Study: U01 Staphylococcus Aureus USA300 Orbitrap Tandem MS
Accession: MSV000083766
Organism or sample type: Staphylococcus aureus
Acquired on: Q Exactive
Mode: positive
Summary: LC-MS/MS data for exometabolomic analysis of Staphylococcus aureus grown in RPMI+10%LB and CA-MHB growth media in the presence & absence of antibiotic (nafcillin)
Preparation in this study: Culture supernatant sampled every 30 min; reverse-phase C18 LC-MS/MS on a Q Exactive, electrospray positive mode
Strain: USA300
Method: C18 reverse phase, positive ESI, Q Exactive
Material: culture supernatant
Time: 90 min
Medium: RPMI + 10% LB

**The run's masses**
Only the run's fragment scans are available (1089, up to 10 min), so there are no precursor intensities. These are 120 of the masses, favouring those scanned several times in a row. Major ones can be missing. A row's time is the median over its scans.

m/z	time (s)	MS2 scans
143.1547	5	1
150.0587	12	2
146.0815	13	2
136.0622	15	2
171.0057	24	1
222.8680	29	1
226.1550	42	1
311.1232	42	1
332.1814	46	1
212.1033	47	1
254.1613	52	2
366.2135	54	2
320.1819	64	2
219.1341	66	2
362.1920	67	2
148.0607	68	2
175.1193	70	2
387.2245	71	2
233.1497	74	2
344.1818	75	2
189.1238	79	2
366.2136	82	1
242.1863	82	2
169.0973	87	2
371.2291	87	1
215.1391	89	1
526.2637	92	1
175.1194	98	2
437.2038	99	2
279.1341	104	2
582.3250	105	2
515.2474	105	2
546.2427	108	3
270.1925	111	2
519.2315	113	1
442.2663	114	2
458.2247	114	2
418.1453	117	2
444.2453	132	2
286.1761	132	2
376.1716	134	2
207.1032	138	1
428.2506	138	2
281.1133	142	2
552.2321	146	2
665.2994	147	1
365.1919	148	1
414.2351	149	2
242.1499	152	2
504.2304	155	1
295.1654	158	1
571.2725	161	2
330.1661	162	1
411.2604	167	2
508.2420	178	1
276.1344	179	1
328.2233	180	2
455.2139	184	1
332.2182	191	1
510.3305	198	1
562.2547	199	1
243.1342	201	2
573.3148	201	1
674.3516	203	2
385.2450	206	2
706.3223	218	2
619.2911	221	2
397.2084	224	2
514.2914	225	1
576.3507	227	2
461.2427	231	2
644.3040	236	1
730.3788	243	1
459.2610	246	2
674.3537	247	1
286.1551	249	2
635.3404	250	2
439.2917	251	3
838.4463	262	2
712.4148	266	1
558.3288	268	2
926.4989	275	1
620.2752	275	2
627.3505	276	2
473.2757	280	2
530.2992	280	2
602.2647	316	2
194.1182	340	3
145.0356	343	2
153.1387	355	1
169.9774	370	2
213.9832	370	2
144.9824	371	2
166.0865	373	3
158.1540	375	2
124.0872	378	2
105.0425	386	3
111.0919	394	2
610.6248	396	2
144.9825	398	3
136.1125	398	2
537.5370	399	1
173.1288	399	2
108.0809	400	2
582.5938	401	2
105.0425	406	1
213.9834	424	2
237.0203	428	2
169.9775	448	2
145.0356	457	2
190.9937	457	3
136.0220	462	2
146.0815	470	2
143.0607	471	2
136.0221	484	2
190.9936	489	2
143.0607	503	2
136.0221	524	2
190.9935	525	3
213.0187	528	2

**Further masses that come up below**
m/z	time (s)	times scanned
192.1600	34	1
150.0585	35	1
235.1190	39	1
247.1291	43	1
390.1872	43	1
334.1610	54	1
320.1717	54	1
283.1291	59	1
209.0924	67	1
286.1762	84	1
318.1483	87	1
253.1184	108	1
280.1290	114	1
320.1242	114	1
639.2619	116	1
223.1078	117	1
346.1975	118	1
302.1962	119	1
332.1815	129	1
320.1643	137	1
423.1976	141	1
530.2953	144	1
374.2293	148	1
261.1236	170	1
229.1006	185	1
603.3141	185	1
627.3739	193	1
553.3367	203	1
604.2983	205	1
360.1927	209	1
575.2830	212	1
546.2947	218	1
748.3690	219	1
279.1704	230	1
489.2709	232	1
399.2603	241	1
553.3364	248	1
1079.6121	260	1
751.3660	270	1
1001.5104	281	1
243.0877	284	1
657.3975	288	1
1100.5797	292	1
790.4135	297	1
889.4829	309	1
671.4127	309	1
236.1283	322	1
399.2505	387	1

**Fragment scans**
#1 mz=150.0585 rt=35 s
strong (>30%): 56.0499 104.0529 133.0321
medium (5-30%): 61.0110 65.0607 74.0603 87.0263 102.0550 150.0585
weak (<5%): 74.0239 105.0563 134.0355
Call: [M+H]+ of Methionine (C5H11NO2S); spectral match. C(CC(N)C(=O)O)SC A positional isomer or stereoisomer could give the same spectrum.
Assigned peaks:
  56.0499 C3H6N+ (loss of C2H6O2S)
  61.0110 C2H5S+ (loss of C3H7NO2)
  74.0239 C2H4NO2+ (loss of C3H8S)
  74.0603 C3H8NO+ (loss of C2H4OS)
  87.0263 C4H7S+ (loss of CH5NO2)
  102.0550 C4H8NO2+ (loss of CH4S)
  104.0529 C4H10NS+ (loss of CH2O2)
  133.0321 C5H9O2S+ (loss of NH3)
  150.0585 C5H12NO2S+ precursor

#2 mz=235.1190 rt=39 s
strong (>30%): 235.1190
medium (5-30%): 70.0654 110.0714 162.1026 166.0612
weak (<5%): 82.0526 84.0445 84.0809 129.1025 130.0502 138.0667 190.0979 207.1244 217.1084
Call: C11H14N4O2, seen as [M+H]+. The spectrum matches Cyclo(his-pro), O=C1NC(Cc2cnc[nH]2)C(=O)N2CCCC12 (MSI level 2).
Assigned peaks:
  70.0654 C4H8N+ (loss of C7H7N3O2)
  110.0714 C5H8N3+ (loss of C6H7NO2)
  138.0667 C6H8N3O+ (loss of C5H7NO)
  162.1026 C9H12N3+ (loss of C2H3NO2)
  166.0612 C7H8N3O2+ (loss of C4H7N)
  190.0979 C10H12N3O+ (loss of CH3NO)
  207.1244 C10H15N4O+ (loss of CO)
  217.1084 C11H13N4O+ (loss of H2O)
  235.1190 C11H15N4O2+ precursor

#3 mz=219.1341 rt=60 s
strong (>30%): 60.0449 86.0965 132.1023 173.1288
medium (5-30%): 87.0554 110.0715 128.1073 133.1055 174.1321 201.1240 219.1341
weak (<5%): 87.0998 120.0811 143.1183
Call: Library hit: Serylleucine; C9H18N2O4; [M+H]+; CC(C)CC(NC(=O)C(N)CO)C(=O)O. The spectrum does not separate it from Ser-Ile (CCC(C)C(NC(=O)C(N)CO)C(=O)O).
Assigned peaks:
  60.0449 C2H6NO+ (loss of C7H13NO3)
  86.0965 C5H12N+ (loss of C4H7NO4)
  87.0554 C3H7N2O+ (loss of C6H12O3)
  128.1073 C7H14NO+ (loss of C2H5NO3)
  132.1023 C6H14NO2+ (loss of C3H5NO2)
  173.1288 C8H17N2O2+ (loss of CH2O2)
  201.1240 C9H17N2O3+ (loss of H2O)
  219.1341 C9H19N2O4+ precursor

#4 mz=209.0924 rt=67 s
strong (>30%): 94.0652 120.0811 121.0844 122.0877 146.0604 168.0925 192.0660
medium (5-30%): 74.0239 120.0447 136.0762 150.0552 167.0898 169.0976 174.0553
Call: C10H12N2O3, seen as [M+H]+; assigned to Kynurenine, Nc1ccccc1C(=O)CC(N)C(=O)O. Estimated probability 0.94.
Assigned peaks:
  74.0239 C2H4NO2+ (loss of C8H9NO)
  94.0652 C6H8N+ (*c1ccccc1N)
  120.0447 C7H6NO+ (*C(=O)c1ccccc1N)
  120.0811 C8H10N+ (loss of C2H3NO3)
  136.0762 C8H10NO+ (*CC(=O)c1ccccc1N)
  146.0604 C9H8NO+ (loss of CH5NO2)
  150.0552 C8H8NO2+ (loss of C2H5NO)
  174.0553 C10H8NO2+ (loss of H2O + NH3)
  192.0660 C10H10NO3+ (loss of NH3)
Possible structures for C10H12N2O3 [M+H]+ (probability):
  Kynurenine, Nc1ccccc1C(=O)CC(N)C(=O)O: 0.94
  other: 0.06

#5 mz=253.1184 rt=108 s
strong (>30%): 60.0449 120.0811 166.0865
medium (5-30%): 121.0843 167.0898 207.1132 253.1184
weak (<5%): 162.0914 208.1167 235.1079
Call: [M+H]+ of Ser-phe (C12H16N2O4); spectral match. NC(CO)C(=O)NC(Cc1ccccc1)C(=O)O Regioisomers cannot be ruled out by MS2.
Assigned peaks:
  60.0449 C2H6NO+ (loss of C10H11NO3)
  120.0811 C8H10N+ phenylalanine immonium
  162.0914 C10H12NO+ (loss of C2H5NO3)
  166.0865 C9H12NO2+ (*NC(Cc1ccccc1)C(=O)O)
  207.1132 C11H15N2O2+ (loss of CH2O2)
  235.1079 C12H15N2O3+ (loss of H2O)
  253.1184 C12H17N2O4+ precursor

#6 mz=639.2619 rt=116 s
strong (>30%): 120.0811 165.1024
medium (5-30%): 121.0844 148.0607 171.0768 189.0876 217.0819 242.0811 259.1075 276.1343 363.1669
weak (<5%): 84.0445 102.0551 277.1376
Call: [M+H]+ of C27H38N6O12; a weak lead is NC(=O)CCC(NC(=O)C(N)Cc1ccccc1)C(=O)NC(CO)C(=O)NC(CCC(=O)O)C(=O)NC(CCC(=O)O)C(=O)O or something close to it. Estimated probability 0.68.
Assigned peaks:
  120.0811 C8H10N+
  148.0607 C5H10NO4+
  165.1024 C9H13N2O+
  171.0768 C7H11N2O3+
  189.0876 C7H13N2O4+
  217.0819 C8H13N2O5+
  242.0811 C14H12NO3+
  259.1075 C14H15N2O3+
  276.1343 C14H18N3O3+
  363.1669 C17H23N4O5+

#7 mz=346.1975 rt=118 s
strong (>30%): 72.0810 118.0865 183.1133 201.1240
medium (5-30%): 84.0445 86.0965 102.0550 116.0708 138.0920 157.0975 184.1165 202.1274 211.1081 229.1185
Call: [M+H]+ of C15H27N3O6; a weak lead is Glu-Val-Val, CC(C)C(NC(=O)C(NC(=O)C(N)CCC(=O)O)C(C)C)C(=O)O or something close to it. Estimated probability 0.60.
Assigned peaks:
  72.0810 C4H10N+
  84.0445 C4H6NO+
  86.0965 C5H12N+
  102.0550 C4H8NO2+
  116.0708 C5H10NO2+
  118.0865 C5H12NO2+
  138.0920 C8H12NO+
  157.0975 C7H13N2O2+ (loss of C8H15NO4)
  183.1133 C9H15N2O2+ (loss of C6H13NO4)
  201.1240 C9H17N2O3+ (loss of C6H11NO3)
  211.1081 C10H15N2O3+ (loss of C5H13NO3)
  229.1185 C10H17N2O4+ (loss of C5H11NO2)

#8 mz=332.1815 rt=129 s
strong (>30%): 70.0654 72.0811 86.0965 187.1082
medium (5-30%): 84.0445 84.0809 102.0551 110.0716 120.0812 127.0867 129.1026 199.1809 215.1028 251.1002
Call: [M+H]+ of C14H25N3O6; a weak lead is Asp-Val-Val, CC(C)C(NC(=O)C(NC(=O)C(N)CC(=O)O)C(C)C)C(=O)O or something close to it. Estimated probability 0.57. Likely class: Polypeptides.
Assigned peaks:
  70.0654 C4H8N+
  72.0811 C4H10N+
  84.0445 C4H6NO+
  84.0809 C5H10N+
  86.0965 C5H12N+
  102.0551 C4H8NO2+
  110.0716 C5H8N3+
  120.0812 C8H10N+
  127.0867 C6H11N2O+
  129.1026 C6H13N2O+
  187.1082 C8H15N2O3+ (loss of C6H11NO3)
  199.1809 C11H23N2O+ (loss of C3H3NO5)
  215.1028 C9H15N2O4+ (loss of C5H11NO2)

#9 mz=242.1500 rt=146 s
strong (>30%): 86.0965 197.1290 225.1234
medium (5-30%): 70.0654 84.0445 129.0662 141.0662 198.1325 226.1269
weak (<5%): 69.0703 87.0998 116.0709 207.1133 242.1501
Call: [M+H]+ of C11H19N3O3; a weak lead is CC(C)CC1NC(=O)C(CCC(N)=O)NC1=O or something close to it. Estimated probability 0.63.
Assigned peaks:
  70.0654 C4H8N+ (loss of C7H12N2O3)
  84.0445 C4H6NO+ (loss of C7H14N2O2)
  86.0965 C5H12N+ (loss of C6H8N2O3)
  129.0662 C5H9N2O2+ (loss of C6H11NO)
  141.0662 C6H9N2O2+ (loss of C5H11NO)
  197.1290 C10H17N2O2+ (loss of CH3NO)
  225.1234 C11H17N2O3+ (loss of NH3)
  242.1501 C11H20N3O3+ precursor

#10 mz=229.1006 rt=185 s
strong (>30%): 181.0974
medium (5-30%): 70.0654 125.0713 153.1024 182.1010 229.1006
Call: [M+H]+ of C10H16N2O2S; a weak lead is cyclo(methionylpropyl), CSCCC1NC(=O)C2CCCN2C1=O or something close to it. Estimated probability 0.60.
Assigned peaks:
  70.0654 C4H8N+ (loss of C6H9NO2S)
  125.0713 C6H9N2O+ (loss of C4H8OS)
  153.1024 C8H13N2O+ (loss of C2H4OS)
  181.0974 C9H13N2O2+ (loss of CH4S)
  229.1006 C10H17N2O2S+ precursor

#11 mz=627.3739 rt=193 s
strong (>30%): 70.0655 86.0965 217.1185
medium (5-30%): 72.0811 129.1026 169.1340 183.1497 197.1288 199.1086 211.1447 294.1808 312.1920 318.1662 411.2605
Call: [M+H]+ of C29H50N6O9; a weak lead is CCC(C)C(NC(=O)C1CCCN1C(=O)C(N)C(C)C)C(=O)NC(C(=O)N1CCCC1C(=O)NC(C(=O)O)C(C)O)C(C)O or something close to it. Estimated probability 0.52.
Assigned peaks:
  70.0655 C4H8N+
  72.0811 C4H10N+
  86.0965 C5H12N+
  129.1026 C6H13N2O+
  169.1340 C9H17N2O+
  183.1497 C10H19N2O+
  197.1288 C10H17N2O2+
  199.1086 C9H15N2O3+
  211.1447 C11H19N2O2+
  217.1185 C9H17N2O4+
  294.1808 C15H24N3O3+
  312.1920 C15H26N3O4+
  318.1662 C13H24N3O6+
Possible structures for C29H50N6O9 [M+H]+ (probability):
  CCC(C)C(NC(=O)C1CCCN1C(=O)C(N)C(C)C)C(=O)NC(C(=O)N1CCCC1C(=O)NC(C(=O)O)C(C)O)C(C)O: 0.12
  CC(C)CC(NC(=O)C1CCCN1C(=O)C(N)C(C)C)C(=O)NC(C(=O)N1CCCC1C(=O)NC(C(=O)O)C(C)O)C(C)O (in silico): 0.03
  other: 0.85

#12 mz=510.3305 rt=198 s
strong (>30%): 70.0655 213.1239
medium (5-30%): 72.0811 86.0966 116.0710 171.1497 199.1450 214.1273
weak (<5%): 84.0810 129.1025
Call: [M+H]+ of C25H43N5O6; a weak lead is CC(C)C(N)C(=O)NC(C(=O)NC(C(=O)N1CCCC1C(=O)N1CCCC1C(=O)O)C(C)C)C(C)C or something close to it. Estimated probability 0.65.
Assigned peaks:
  70.0655 C4H8N+
  72.0811 C4H10N+
  84.0810 C5H10N+
  86.0966 C5H12N+
  116.0710 C5H10NO2+
  129.1025 C6H13N2O+
  171.1497 C9H19N2O+
  199.1450 C10H19N2O2+
  213.1239 C10H17N2O3+

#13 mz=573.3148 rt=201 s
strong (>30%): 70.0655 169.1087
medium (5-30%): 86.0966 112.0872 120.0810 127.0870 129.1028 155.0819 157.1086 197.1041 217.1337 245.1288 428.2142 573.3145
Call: [M+H]+ of C27H40N8O6; a weak lead is NC(N)=NCCCC(N)C(=O)NCC(=O)N1CCCC1C(=O)NC(Cc1ccccc1)C(=O)N1CCCC1C(=O)O or something close to it. Estimated probability 0.51.
Assigned peaks:
  70.0655 C4H8N+
  86.0966 C5H12N+
  112.0872 C5H10N3+
  120.0810 C8H10N+
  127.0870 C6H11N2O+
  129.1028 C6H13N2O+
  155.0819 C7H11N2O2+
  157.1086 C6H13N4O+
  169.1087 C7H13N4O+
  197.1041 C8H13N4O2+
  217.1337 C13H17N2O+
  245.1288 C14H17N2O2+
  573.3145 C27H41N8O6+ precursor

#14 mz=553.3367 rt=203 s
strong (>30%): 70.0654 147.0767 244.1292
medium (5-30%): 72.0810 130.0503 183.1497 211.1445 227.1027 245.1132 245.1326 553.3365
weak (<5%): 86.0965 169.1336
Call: [M+H]+ of C26H44N6O7; a weak lead is CC(C)CC(N)C(=O)N1CCCC1C(=O)NC(C(=O)N1CCCC1C(=O)NC(CCC(N)=O)C(=O)O)C(C)C or something close to it. Estimated probability 0.54.
Assigned peaks:
  70.0654 C4H8N+
  72.0810 C4H10N+
  86.0965 C5H12N+
  130.0503 C5H8NO3+
  147.0767 C5H11N2O3+
  183.1497 C10H19N2O+
  211.1445 C11H19N2O2+
  227.1027 C10H15N2O4+
  244.1292 C10H18N3O4+
  245.1132 C10H17N2O5+
  553.3365 C26H45N6O7+ precursor

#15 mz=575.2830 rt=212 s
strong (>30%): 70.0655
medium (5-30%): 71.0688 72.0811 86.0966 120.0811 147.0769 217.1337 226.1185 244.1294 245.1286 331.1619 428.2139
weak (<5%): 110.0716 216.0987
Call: [M+H]+ of C27H38N6O8; a weak lead is NC(=O)CCC(NC(=O)C1CCCN1C(=O)C1CCCN1C(=O)C(N)Cc1ccccc1)C(=O)NC(CO)C(=O)O or something close to it. Estimated probability 0.60.
Assigned peaks:
  70.0655 C4H8N+
  72.0811 C4H10N+
  86.0966 C5H12N+
  110.0716 C5H8N3+
  120.0811 C8H10N+
  147.0769 C5H11N2O3+
  216.0987 C8H14N3O4+
  217.1337 C13H17N2O+
  226.1185 C10H16N3O3+
  244.1294 C10H18N3O4+
  245.1286 C14H17N2O2+
  331.1619 C13H23N4O6+
  428.2139 C18H30N5O7+ (loss of C9H9NO)

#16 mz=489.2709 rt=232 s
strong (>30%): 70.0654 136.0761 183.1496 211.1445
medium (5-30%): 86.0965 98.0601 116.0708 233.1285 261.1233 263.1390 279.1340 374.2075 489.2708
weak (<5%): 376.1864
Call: [M+H]+ of C25H36N4O6; a weak lead is CC(C)CC(N)C(=O)N1CCCC1C(=O)NC(Cc1ccc(O)cc1)C(=O)N1CCCC1C(=O)O or something close to it. Estimated probability 0.67.
Assigned peaks:
  70.0654 C4H8N+
  86.0965 C5H12N+
  98.0601 C5H8NO+
  116.0708 C5H10NO2+
  136.0761 C8H10NO+
  183.1496 C10H19N2O+
  211.1445 C11H19N2O2+
  233.1285 C13H17N2O2+
  261.1233 C14H17N2O3+
  263.1390 C14H19N2O3+
  279.1340 C14H19N2O4+
  374.2075 C20H28N3O4+ (loss of C5H9NO2)
  376.1864 C19H26N3O5+ (loss of C6H11NO)
  489.2708 C25H37N4O6+ precursor

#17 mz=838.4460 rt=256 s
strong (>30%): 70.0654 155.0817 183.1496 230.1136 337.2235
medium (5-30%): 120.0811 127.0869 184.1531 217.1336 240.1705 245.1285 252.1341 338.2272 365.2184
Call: [M+H]+ of C41H59N9O10; a weak lead is CCC(C)C(NC(=O)C1CCCN1C(=O)CNC(=O)C1CCCN1C(=O)C(Cc1ccccc1)NC(=O)C1CCCN1)C(=O)N1CCCC1C(=O)NC(CC(N)=O)C(=O)O or something close to it. Estimated probability 0.51. Likely class: Peptidomimetics.
Assigned peaks:
  70.0654 C4H8N+
  120.0811 C8H10N+
  127.0869 C6H11N2O+
  155.0817 C7H11N2O2+
  183.1496 C10H19N2O+
  217.1336 C13H17N2O+
  230.1136 C9H16N3O4+
  240.1705 C12H22N3O2+
  245.1285 C14H17N2O2+
  252.1341 C12H18N3O3+
Possible structures for C41H59N9O10 [M+H]+ (probability):
  CCC(C)C(NC(=O)C1CCCN1C(=O)CNC(=O)C1CCCN1C(=O)C(Cc1ccccc1)NC(=O)C1CCCN1)C(=O)N1CCCC1C(=O)NC(CC(N)=O)C(=O)O: 0.42
  CC(C)CC(NC(=O)C1CCCN1C(=O)CNC(=O)C1CCCN1C(=O)C(Cc1ccccc1)NC(=O)C1CCCN1)C(=O)N1CCCC1C(=O)NC(CC(N)=O)C(=O)O (in silico): 0.03
  other: 0.55

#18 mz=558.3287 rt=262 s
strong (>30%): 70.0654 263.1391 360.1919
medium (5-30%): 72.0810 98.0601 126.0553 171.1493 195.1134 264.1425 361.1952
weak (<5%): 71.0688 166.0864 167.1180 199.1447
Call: [M+H]+ of C29H43N5O6; probably CC(C)C(N)C(=O)NC(C(=O)N1CCCC1C(=O)N1CCCC1C(=O)NC(Cc1ccccc1)C(=O)O)C(C)C or a near isomer. Estimated probability 0.79.
Assigned peaks:
  70.0654 C4H8N+
  72.0810 C4H10N+
  98.0601 C5H8NO+
  126.0553 C6H8NO2+
  171.1493 C9H19N2O+
  195.1134 C10H15N2O2+
  199.1447 C10H19N2O2+
  263.1391 C14H19N2O3+
  360.1919 C19H26N3O4+ (loss of C10H18N2O2)

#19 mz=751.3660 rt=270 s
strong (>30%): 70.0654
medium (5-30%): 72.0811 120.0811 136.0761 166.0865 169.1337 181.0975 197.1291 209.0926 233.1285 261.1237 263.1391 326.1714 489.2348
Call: [M+H]+ of C38H50N6O10; a weak lead is CC(C)C(NC(=O)C1CCCN1C(=O)C(N)Cc1ccc(O)cc1)C(=O)NC(CCC(=O)O)C(=O)N1CCCC1C(=O)NC(Cc1ccccc1)C(=O)O or something close to it. Estimated probability 0.63.
Assigned peaks:
  70.0654 C4H8N+
  72.0811 C4H10N+
  120.0811 C8H10N+
  136.0761 C8H10NO+
  166.0865 C9H12NO2+
  169.1337 C9H17N2O+
  181.0975 C9H13N2O2+
  197.1291 C10H17N2O2+
  209.0926 C10H13N2O3+
  233.1285 C13H17N2O2+
  261.1237 C14H17N2O3+
  263.1391 C14H19N2O3+
  326.1714 C15H24N3O5+
  489.2348 C24H33N4O7+

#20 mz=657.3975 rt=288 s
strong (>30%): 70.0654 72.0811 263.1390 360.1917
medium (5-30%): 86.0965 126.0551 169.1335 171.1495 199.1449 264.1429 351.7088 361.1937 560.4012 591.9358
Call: [M+H]+ of C34H52N6O7; a weak lead is CC(C)C(N)C(=O)NC(C(=O)NC(C(=O)N1CCCC1C(=O)N1CCCC1C(=O)NC(Cc1ccccc1)C(=O)O)C(C)C)C(C)C or something close to it. Estimated probability 0.65.
Assigned peaks:
  70.0654 C4H8N+
  72.0811 C4H10N+
  86.0965 C5H12N+
  126.0551 C6H8NO2+
  169.1335 C9H17N2O+
  171.1495 C9H19N2O+
  199.1449 C10H19N2O2+
  263.1390 C14H19N2O3+
  360.1917 C19H26N3O4+

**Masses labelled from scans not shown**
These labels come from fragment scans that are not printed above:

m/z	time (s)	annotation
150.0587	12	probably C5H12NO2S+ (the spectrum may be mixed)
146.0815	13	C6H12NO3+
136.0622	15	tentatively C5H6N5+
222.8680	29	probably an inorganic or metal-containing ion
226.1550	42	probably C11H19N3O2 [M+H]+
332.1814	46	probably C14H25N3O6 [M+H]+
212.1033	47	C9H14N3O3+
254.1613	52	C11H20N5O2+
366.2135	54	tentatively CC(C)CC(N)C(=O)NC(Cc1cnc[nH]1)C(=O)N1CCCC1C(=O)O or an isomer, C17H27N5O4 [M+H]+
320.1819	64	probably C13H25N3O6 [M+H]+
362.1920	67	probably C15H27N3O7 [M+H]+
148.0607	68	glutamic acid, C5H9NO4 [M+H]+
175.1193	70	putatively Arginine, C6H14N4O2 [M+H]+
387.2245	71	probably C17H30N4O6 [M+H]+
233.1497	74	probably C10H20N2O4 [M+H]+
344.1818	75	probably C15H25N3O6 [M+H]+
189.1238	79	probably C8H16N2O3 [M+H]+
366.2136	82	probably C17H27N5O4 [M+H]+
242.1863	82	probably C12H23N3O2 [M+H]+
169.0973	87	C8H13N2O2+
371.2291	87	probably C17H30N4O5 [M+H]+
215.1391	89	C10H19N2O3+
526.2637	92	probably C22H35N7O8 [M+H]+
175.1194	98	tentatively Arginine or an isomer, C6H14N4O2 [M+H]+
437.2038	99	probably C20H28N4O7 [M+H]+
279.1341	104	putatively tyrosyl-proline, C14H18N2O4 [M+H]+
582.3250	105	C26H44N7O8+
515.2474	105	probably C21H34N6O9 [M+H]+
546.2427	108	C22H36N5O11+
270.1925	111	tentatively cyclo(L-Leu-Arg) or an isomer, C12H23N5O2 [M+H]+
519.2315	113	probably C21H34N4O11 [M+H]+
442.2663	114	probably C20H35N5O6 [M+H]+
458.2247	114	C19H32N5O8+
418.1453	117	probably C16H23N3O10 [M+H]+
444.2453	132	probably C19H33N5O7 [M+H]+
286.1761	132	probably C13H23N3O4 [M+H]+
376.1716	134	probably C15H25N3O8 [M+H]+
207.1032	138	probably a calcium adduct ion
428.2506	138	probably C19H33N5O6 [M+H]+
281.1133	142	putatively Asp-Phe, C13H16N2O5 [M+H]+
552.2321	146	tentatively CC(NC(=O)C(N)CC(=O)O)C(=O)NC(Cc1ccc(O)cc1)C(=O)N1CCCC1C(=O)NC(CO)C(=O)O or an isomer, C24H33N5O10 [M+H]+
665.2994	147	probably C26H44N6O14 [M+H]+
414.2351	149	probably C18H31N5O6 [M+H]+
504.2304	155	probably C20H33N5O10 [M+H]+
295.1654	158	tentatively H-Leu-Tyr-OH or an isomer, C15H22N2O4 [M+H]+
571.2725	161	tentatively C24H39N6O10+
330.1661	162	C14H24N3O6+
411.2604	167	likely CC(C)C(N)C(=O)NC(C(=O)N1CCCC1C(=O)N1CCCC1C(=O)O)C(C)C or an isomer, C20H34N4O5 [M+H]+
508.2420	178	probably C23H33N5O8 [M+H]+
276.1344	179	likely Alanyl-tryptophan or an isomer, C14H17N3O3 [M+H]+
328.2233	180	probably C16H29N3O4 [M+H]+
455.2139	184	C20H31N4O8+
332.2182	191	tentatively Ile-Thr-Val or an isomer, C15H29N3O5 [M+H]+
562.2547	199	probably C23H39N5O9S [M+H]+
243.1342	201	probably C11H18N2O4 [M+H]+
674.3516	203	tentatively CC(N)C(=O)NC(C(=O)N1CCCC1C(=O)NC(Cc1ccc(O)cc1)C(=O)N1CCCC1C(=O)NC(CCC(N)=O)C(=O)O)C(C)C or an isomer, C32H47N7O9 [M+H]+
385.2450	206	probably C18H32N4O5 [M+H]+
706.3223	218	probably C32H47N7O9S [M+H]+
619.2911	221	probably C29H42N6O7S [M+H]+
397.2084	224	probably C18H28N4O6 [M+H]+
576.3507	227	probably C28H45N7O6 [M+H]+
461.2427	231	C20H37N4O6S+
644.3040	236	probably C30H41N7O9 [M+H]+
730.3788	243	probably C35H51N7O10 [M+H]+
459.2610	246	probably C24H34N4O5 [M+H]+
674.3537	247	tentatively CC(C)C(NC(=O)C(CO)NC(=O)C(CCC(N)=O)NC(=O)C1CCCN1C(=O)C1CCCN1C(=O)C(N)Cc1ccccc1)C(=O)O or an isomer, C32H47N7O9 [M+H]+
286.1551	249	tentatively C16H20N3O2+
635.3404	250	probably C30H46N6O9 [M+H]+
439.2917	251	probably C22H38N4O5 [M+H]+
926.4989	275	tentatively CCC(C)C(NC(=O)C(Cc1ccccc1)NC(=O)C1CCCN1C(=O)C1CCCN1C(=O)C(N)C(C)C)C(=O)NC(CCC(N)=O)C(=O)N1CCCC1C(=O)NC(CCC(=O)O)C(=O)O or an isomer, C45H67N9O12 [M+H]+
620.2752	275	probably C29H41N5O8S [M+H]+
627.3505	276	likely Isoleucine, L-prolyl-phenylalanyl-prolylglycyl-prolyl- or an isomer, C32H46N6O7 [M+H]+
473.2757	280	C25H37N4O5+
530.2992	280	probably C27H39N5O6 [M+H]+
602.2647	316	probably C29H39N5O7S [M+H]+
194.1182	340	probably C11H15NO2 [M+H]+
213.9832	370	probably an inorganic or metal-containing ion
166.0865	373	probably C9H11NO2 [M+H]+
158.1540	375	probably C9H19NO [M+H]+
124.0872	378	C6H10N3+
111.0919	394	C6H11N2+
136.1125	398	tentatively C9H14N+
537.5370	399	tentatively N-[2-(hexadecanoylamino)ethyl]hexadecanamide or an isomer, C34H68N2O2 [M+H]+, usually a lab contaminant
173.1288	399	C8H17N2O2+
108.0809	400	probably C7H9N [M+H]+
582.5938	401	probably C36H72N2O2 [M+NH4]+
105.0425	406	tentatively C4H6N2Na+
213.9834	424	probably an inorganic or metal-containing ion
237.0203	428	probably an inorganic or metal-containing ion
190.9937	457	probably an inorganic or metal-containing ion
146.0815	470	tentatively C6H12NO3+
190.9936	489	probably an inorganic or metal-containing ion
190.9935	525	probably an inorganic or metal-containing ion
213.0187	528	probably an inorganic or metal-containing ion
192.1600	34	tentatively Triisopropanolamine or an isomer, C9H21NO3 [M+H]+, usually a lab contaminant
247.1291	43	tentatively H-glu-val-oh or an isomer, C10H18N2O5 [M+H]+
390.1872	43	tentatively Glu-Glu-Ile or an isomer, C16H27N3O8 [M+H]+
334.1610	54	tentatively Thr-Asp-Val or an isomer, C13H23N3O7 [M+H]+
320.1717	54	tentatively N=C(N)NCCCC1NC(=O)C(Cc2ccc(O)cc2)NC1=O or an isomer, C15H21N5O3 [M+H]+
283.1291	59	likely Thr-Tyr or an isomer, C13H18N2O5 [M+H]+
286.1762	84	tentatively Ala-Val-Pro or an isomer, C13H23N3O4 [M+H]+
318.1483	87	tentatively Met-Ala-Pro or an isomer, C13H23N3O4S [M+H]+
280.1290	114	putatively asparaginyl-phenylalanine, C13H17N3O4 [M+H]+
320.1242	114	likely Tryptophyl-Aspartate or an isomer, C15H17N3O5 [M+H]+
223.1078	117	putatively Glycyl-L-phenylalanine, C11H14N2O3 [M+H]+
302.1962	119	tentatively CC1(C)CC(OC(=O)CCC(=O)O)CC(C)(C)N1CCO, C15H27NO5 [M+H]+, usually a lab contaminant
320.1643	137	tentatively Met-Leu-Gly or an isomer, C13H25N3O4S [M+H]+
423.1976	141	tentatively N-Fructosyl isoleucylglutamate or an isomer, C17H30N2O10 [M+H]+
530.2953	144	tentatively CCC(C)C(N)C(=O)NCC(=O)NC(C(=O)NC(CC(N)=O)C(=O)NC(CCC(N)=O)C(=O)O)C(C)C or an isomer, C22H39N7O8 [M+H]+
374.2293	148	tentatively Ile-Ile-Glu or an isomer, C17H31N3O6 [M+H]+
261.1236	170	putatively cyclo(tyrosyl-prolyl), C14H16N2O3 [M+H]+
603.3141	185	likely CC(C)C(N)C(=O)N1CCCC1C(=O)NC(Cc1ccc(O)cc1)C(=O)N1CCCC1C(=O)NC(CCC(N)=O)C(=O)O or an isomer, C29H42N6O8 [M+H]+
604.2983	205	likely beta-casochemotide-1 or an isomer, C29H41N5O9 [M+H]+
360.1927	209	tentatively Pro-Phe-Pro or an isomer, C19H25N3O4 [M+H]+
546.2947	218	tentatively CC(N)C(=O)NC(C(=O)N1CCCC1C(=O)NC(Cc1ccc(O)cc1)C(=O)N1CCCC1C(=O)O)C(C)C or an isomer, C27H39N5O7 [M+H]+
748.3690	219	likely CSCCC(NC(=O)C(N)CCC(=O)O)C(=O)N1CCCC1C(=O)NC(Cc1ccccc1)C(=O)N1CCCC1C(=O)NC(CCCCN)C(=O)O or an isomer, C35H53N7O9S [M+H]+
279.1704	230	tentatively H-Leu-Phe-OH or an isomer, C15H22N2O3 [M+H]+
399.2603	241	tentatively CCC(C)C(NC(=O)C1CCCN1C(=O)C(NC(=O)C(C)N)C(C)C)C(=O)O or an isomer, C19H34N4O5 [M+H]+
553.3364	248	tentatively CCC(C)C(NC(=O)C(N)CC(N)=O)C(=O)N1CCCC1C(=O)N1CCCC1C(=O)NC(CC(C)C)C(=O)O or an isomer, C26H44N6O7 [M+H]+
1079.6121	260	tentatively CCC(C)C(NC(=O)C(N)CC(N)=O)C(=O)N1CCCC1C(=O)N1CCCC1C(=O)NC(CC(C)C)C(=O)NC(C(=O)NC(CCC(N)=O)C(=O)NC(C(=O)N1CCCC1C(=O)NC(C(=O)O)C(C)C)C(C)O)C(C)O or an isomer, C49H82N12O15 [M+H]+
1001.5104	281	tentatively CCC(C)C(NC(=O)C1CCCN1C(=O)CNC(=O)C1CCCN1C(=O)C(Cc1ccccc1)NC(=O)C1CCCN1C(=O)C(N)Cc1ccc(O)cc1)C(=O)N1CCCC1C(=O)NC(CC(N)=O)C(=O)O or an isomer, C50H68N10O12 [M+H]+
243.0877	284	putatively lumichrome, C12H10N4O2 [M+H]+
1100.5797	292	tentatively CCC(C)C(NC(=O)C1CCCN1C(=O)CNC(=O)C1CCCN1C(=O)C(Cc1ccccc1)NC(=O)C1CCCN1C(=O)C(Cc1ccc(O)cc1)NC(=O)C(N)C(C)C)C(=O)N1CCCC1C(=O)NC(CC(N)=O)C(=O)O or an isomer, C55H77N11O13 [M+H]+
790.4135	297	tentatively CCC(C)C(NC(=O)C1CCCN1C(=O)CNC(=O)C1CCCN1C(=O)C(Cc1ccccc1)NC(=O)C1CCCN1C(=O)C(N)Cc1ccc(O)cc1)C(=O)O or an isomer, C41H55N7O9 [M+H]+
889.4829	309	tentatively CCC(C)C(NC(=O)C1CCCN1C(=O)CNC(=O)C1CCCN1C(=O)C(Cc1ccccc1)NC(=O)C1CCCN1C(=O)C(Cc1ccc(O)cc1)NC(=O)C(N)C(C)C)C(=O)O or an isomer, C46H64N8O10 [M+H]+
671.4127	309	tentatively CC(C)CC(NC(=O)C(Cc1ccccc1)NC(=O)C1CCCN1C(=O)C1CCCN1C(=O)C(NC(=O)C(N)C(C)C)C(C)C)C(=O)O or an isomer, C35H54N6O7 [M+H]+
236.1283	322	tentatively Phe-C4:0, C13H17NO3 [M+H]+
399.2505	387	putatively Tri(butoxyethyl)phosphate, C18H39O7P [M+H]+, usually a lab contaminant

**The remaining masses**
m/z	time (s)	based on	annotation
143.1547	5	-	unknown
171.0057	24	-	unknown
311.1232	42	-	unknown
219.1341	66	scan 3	putatively Serylleucine or an isomer, C9H18N2O4 [M+H]+
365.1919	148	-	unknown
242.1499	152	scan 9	tentatively CC(C)CC1NC(=O)C(CCC(N)=O)NC1=O or an isomer, C11H19N3O3 [M+H]+
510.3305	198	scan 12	tentatively CC(C)C(N)C(=O)NC(C(=O)NC(C(=O)N1CCCC1C(=O)N1CCCC1C(=O)O)C(C)C)C(C)C or an isomer, C25H43N5O6 [M+H]+
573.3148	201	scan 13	tentatively NC(N)=NCCCC(N)C(=O)NCC(=O)N1CCCC1C(=O)NC(Cc1ccccc1)C(=O)N1CCCC1C(=O)O or an isomer, C27H40N8O6 [M+H]+
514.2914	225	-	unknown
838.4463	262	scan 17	tentatively CCC(C)C(NC(=O)C1CCCN1C(=O)CNC(=O)C1CCCN1C(=O)C(Cc1ccccc1)NC(=O)C1CCCN1)C(=O)N1CCCC1C(=O)NC(CC(N)=O)C(=O)O or an isomer, C41H59N9O10 [M+H]+
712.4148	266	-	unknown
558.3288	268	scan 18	likely CC(C)C(N)C(=O)NC(C(=O)N1CCCC1C(=O)N1CCCC1C(=O)NC(Cc1ccccc1)C(=O)O)C(C)C or an isomer, C29H43N5O6 [M+H]+
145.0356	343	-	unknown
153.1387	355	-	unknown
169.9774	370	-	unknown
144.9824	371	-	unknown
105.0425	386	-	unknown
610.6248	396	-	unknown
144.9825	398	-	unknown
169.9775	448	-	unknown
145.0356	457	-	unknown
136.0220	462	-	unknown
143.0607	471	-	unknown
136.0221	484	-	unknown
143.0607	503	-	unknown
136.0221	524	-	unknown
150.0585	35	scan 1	putatively Methionine, C5H11NO2S [M+H]+
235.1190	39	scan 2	putatively Cyclo(his-pro), C11H14N4O2 [M+H]+
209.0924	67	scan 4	Kynurenine, C10H12N2O3 [M+H]+
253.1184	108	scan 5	putatively Ser-phe, C12H16N2O4 [M+H]+
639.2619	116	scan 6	tentatively NC(=O)CCC(NC(=O)C(N)Cc1ccccc1)C(=O)NC(CO)C(=O)NC(CCC(=O)O)C(=O)NC(CCC(=O)O)C(=O)O or an isomer, C27H38N6O12 [M+H]+
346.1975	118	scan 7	tentatively Glu-Val-Val or an isomer, C15H27N3O6 [M+H]+
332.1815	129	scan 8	tentatively Asp-Val-Val or an isomer, C14H25N3O6 [M+H]+
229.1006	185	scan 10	tentatively cyclo(methionylpropyl) or an isomer, C10H16N2O2S [M+H]+
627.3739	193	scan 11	tentatively CCC(C)C(NC(=O)C1CCCN1C(=O)C(N)C(C)C)C(=O)NC(C(=O)N1CCCC1C(=O)NC(C(=O)O)C(C)O)C(C)O or an isomer, C29H50N6O9 [M+H]+
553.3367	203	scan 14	tentatively CC(C)CC(N)C(=O)N1CCCC1C(=O)NC(C(=O)N1CCCC1C(=O)NC(CCC(N)=O)C(=O)O)C(C)C or an isomer, C26H44N6O7 [M+H]+
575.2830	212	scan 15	tentatively NC(=O)CCC(NC(=O)C1CCCN1C(=O)C1CCCN1C(=O)C(N)Cc1ccccc1)C(=O)NC(CO)C(=O)O or an isomer, C27H38N6O8 [M+H]+
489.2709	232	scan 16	tentatively CC(C)CC(N)C(=O)N1CCCC1C(=O)NC(Cc1ccc(O)cc1)C(=O)N1CCCC1C(=O)O or an isomer, C25H36N4O6 [M+H]+
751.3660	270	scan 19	tentatively CC(C)C(NC(=O)C1CCCN1C(=O)C(N)Cc1ccc(O)cc1)C(=O)NC(CCC(=O)O)C(=O)N1CCCC1C(=O)NC(Cc1ccccc1)C(=O)O or an isomer, C38H50N6O10 [M+H]+
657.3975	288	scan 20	tentatively CC(C)C(N)C(=O)NC(C(=O)NC(C(=O)N1CCCC1C(=O)N1CCCC1C(=O)NC(Cc1ccccc1)C(=O)O)C(C)C)C(C)C or an isomer, C34H52N6O7 [M+H]+

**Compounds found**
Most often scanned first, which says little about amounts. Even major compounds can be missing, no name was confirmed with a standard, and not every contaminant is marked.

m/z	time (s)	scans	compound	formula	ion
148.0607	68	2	glutamic acid	C5H9NO4	[M+H]+
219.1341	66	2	putatively Serylleucine or an isomer	C9H18N2O4	[M+H]+
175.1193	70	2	putatively Arginine	C6H14N4O2	[M+H]+
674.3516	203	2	tentatively CC(N)C(=O)NC(C(=O)N1CCCC1C(=O)NC(Cc1ccc(O)cc1)C(=O)N1CCCC1C(=O)NC(CCC(N)=O)C(=O)O)C(C)C or an isomer	C32H47N7O9	[M+H]+
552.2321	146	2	tentatively CC(NC(=O)C(N)CC(=O)O)C(=O)NC(Cc1ccc(O)cc1)C(=O)N1CCCC1C(=O)NC(CO)C(=O)O or an isomer	C24H33N5O10	[M+H]+
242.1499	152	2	tentatively CC(C)CC1NC(=O)C(CCC(N)=O)NC1=O or an isomer	C11H19N3O3	[M+H]+
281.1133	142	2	putatively Asp-Phe	C13H16N2O5	[M+H]+
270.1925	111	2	tentatively cyclo(L-Leu-Arg) or an isomer	C12H23N5O2	[M+H]+
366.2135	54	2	tentatively CC(C)CC(N)C(=O)NC(Cc1cnc[nH]1)C(=O)N1CCCC1C(=O)O or an isomer	C17H27N5O4	[M+H]+
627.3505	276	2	likely Isoleucine, L-prolyl-phenylalanyl-prolylglycyl-prolyl- or an isomer	C32H46N6O7	[M+H]+
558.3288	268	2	likely CC(C)C(N)C(=O)NC(C(=O)N1CCCC1C(=O)N1CCCC1C(=O)NC(Cc1ccccc1)C(=O)O)C(C)C or an isomer	C29H43N5O6	[M+H]+
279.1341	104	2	putatively tyrosyl-proline	C14H18N2O4	[M+H]+
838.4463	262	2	tentatively CCC(C)C(NC(=O)C1CCCN1C(=O)CNC(=O)C1CCCN1C(=O)C(Cc1ccccc1)NC(=O)C1CCCN1)C(=O)N1CCCC1C(=O)NC(CC(N)=O)C(=O)O or an isomer	C41H59N9O10	[M+H]+
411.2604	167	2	likely CC(C)C(N)C(=O)NC(C(=O)N1CCCC1C(=O)N1CCCC1C(=O)O)C(C)C or an isomer	C20H34N4O5	[M+H]+
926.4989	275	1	tentatively CCC(C)C(NC(=O)C(Cc1ccccc1)NC(=O)C1CCCN1C(=O)C1CCCN1C(=O)C(N)C(C)C)C(=O)NC(CCC(N)=O)C(=O)N1CCCC1C(=O)NC(CCC(=O)O)C(=O)O or an isomer	C45H67N9O12	[M+H]+
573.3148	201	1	tentatively NC(N)=NCCCC(N)C(=O)NCC(=O)N1CCCC1C(=O)NC(Cc1ccccc1)C(=O)N1CCCC1C(=O)O or an isomer	C27H40N8O6	[M+H]+
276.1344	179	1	likely Alanyl-tryptophan or an isomer	C14H17N3O3	[M+H]+
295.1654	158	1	tentatively H-Leu-Tyr-OH or an isomer	C15H22N2O4	[M+H]+
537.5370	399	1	tentatively N-[2-(hexadecanoylamino)ethyl]hexadecanamide or an isomer, usually a lab contaminant	C34H68N2O2	[M+H]+
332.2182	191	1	tentatively Ile-Thr-Val or an isomer	C15H29N3O5	[M+H]+
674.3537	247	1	tentatively CC(C)C(NC(=O)C(CO)NC(=O)C(CCC(N)=O)NC(=O)C1CCCN1C(=O)C1CCCN1C(=O)C(N)Cc1ccccc1)C(=O)O or an isomer	C32H47N7O9	[M+H]+
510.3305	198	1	tentatively CC(C)C(N)C(=O)NC(C(=O)NC(C(=O)N1CCCC1C(=O)N1CCCC1C(=O)O)C(C)C)C(C)C or an isomer	C25H43N5O6	[M+H]+
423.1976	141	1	tentatively N-Fructosyl isoleucylglutamate or an isomer	C17H30N2O10	[M+H]+
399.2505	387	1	putatively Tri(butoxyethyl)phosphate, usually a lab contaminant	C18H39O7P	[M+H]+
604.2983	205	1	likely beta-casochemotide-1 or an isomer	C29H41N5O9	[M+H]+
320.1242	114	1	likely Tryptophyl-Aspartate or an isomer	C15H17N3O5	[M+H]+
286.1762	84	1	tentatively Ala-Val-Pro or an isomer	C13H23N3O4	[M+H]+
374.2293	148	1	tentatively Ile-Ile-Glu or an isomer	C17H31N3O6	[M+H]+
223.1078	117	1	putatively Glycyl-L-phenylalanine	C11H14N2O3	[M+H]+
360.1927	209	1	tentatively Pro-Phe-Pro or an isomer	C19H25N3O4	[M+H]+
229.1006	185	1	tentatively cyclo(methionylpropyl) or an isomer	C10H16N2O2S	[M+H]+
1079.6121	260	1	tentatively CCC(C)C(NC(=O)C(N)CC(N)=O)C(=O)N1CCCC1C(=O)N1CCCC1C(=O)NC(CC(C)C)C(=O)NC(C(=O)NC(CCC(N)=O)C(=O)NC(C(=O)N1CCCC1C(=O)NC(C(=O)O)C(C)C)C(C)O)C(C)O or an isomer	C49H82N12O15	[M+H]+
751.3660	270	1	tentatively CC(C)C(NC(=O)C1CCCN1C(=O)C(N)Cc1ccc(O)cc1)C(=O)NC(CCC(=O)O)C(=O)N1CCCC1C(=O)NC(Cc1ccccc1)C(=O)O or an isomer	C38H50N6O10	[M+H]+
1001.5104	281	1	tentatively CCC(C)C(NC(=O)C1CCCN1C(=O)CNC(=O)C1CCCN1C(=O)C(Cc1ccccc1)NC(=O)C1CCCN1C(=O)C(N)Cc1ccc(O)cc1)C(=O)N1CCCC1C(=O)NC(CC(N)=O)C(=O)O or an isomer	C50H68N10O12	[M+H]+
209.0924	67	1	Kynurenine	C10H12N2O3	[M+H]+
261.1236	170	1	putatively cyclo(tyrosyl-prolyl)	C14H16N2O3	[M+H]+
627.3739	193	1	tentatively CCC(C)C(NC(=O)C1CCCN1C(=O)C(N)C(C)C)C(=O)NC(C(=O)N1CCCC1C(=O)NC(C(=O)O)C(C)O)C(C)O or an isomer	C29H50N6O9	[M+H]+
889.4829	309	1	tentatively CCC(C)C(NC(=O)C1CCCN1C(=O)CNC(=O)C1CCCN1C(=O)C(Cc1ccccc1)NC(=O)C1CCCN1C(=O)C(Cc1ccc(O)cc1)NC(=O)C(N)C(C)C)C(=O)O or an isomer	C46H64N8O10	[M+H]+
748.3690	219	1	likely CSCCC(NC(=O)C(N)CCC(=O)O)C(=O)N1CCCC1C(=O)NC(Cc1ccccc1)C(=O)N1CCCC1C(=O)NC(CCCCN)C(=O)O or an isomer	C35H53N7O9S	[M+H]+
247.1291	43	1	tentatively H-glu-val-oh or an isomer	C10H18N2O5	[M+H]+
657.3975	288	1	tentatively CC(C)C(N)C(=O)NC(C(=O)NC(C(=O)N1CCCC1C(=O)N1CCCC1C(=O)NC(Cc1ccccc1)C(=O)O)C(C)C)C(C)C or an isomer	C34H52N6O7	[M+H]+
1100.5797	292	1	tentatively CCC(C)C(NC(=O)C1CCCN1C(=O)CNC(=O)C1CCCN1C(=O)C(Cc1ccccc1)NC(=O)C1CCCN1C(=O)C(Cc1ccc(O)cc1)NC(=O)C(N)C(C)C)C(=O)N1CCCC1C(=O)NC(CC(N)=O)C(=O)O or an isomer	C55H77N11O13	[M+H]+
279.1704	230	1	tentatively H-Leu-Phe-OH or an isomer	C15H22N2O3	[M+H]+
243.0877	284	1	putatively lumichrome	C12H10N4O2	[M+H]+
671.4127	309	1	tentatively CC(C)CC(NC(=O)C(Cc1ccccc1)NC(=O)C1CCCN1C(=O)C1CCCN1C(=O)C(NC(=O)C(N)C(C)C)C(C)C)C(=O)O or an isomer	C35H54N6O7	[M+H]+
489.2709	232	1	tentatively CC(C)CC(N)C(=O)N1CCCC1C(=O)NC(Cc1ccc(O)cc1)C(=O)N1CCCC1C(=O)O or an isomer	C25H36N4O6	[M+H]+
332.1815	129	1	tentatively Asp-Val-Val or an isomer	C14H25N3O6	[M+H]+
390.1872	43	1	tentatively Glu-Glu-Ile or an isomer	C16H27N3O8	[M+H]+
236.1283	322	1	tentatively Phe-C4:0	C13H17NO3	[M+H]+
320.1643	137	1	tentatively Met-Leu-Gly or an isomer	C13H25N3O4S	[M+H]+
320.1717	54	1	tentatively N=C(N)NCCCC1NC(=O)C(Cc2ccc(O)cc2)NC1=O or an isomer	C15H21N5O3	[M+H]+
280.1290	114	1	putatively asparaginyl-phenylalanine	C13H17N3O4	[M+H]+
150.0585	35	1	putatively Methionine	C5H11NO2S	[M+H]+
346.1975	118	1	tentatively Glu-Val-Val or an isomer	C15H27N3O6	[M+H]+
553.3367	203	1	tentatively CC(C)CC(N)C(=O)N1CCCC1C(=O)NC(C(=O)N1CCCC1C(=O)NC(CCC(N)=O)C(=O)O)C(C)C or an isomer	C26H44N6O7	[M+H]+
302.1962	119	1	tentatively CC1(C)CC(OC(=O)CCC(=O)O)CC(C)(C)N1CCO, usually a lab contaminant	C15H27NO5	[M+H]+
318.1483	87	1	tentatively Met-Ala-Pro or an isomer	C13H23N3O4S	[M+H]+
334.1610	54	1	tentatively Thr-Asp-Val or an isomer	C13H23N3O7	[M+H]+
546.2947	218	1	tentatively CC(N)C(=O)NC(C(=O)N1CCCC1C(=O)NC(Cc1ccc(O)cc1)C(=O)N1CCCC1C(=O)O)C(C)C or an isomer	C27H39N5O7	[M+H]+
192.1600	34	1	tentatively Triisopropanolamine or an isomer, usually a lab contaminant	C9H21NO3	[M+H]+
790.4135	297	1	tentatively CCC(C)C(NC(=O)C1CCCN1C(=O)CNC(=O)C1CCCN1C(=O)C(Cc1ccccc1)NC(=O)C1CCCN1C(=O)C(N)Cc1ccc(O)cc1)C(=O)O or an isomer	C41H55N7O9	[M+H]+
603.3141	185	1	likely CC(C)C(N)C(=O)N1CCCC1C(=O)NC(Cc1ccc(O)cc1)C(=O)N1CCCC1C(=O)NC(CCC(N)=O)C(=O)O or an isomer	C29H42N6O8	[M+H]+
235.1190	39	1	putatively Cyclo(his-pro)	C11H14N4O2	[M+H]+
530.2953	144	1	tentatively CCC(C)C(N)C(=O)NCC(=O)NC(C(=O)NC(CC(N)=O)C(=O)NC(CCC(N)=O)C(=O)O)C(C)C or an isomer	C22H39N7O8	[M+H]+
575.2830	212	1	tentatively NC(=O)CCC(NC(=O)C1CCCN1C(=O)C1CCCN1C(=O)C(N)Cc1ccccc1)C(=O)NC(CO)C(=O)O or an isomer	C27H38N6O8	[M+H]+
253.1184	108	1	putatively Ser-phe	C12H16N2O4	[M+H]+
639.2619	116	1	tentatively NC(=O)CCC(NC(=O)C(N)Cc1ccccc1)C(=O)NC(CO)C(=O)NC(CCC(=O)O)C(=O)NC(CCC(=O)O)C(=O)O or an isomer	C27H38N6O12	[M+H]+
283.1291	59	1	likely Thr-Tyr or an isomer	C13H18N2O5	[M+H]+
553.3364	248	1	tentatively CCC(C)C(NC(=O)C(N)CC(N)=O)C(=O)N1CCCC1C(=O)N1CCCC1C(=O)NC(CC(C)C)C(=O)O or an isomer	C26H44N6O7	[M+H]+
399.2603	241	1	tentatively CCC(C)C(NC(=O)C1CCCN1C(=O)C(NC(=O)C(C)N)C(C)C)C(=O)O or an isomer	C19H34N4O5	[M+H]+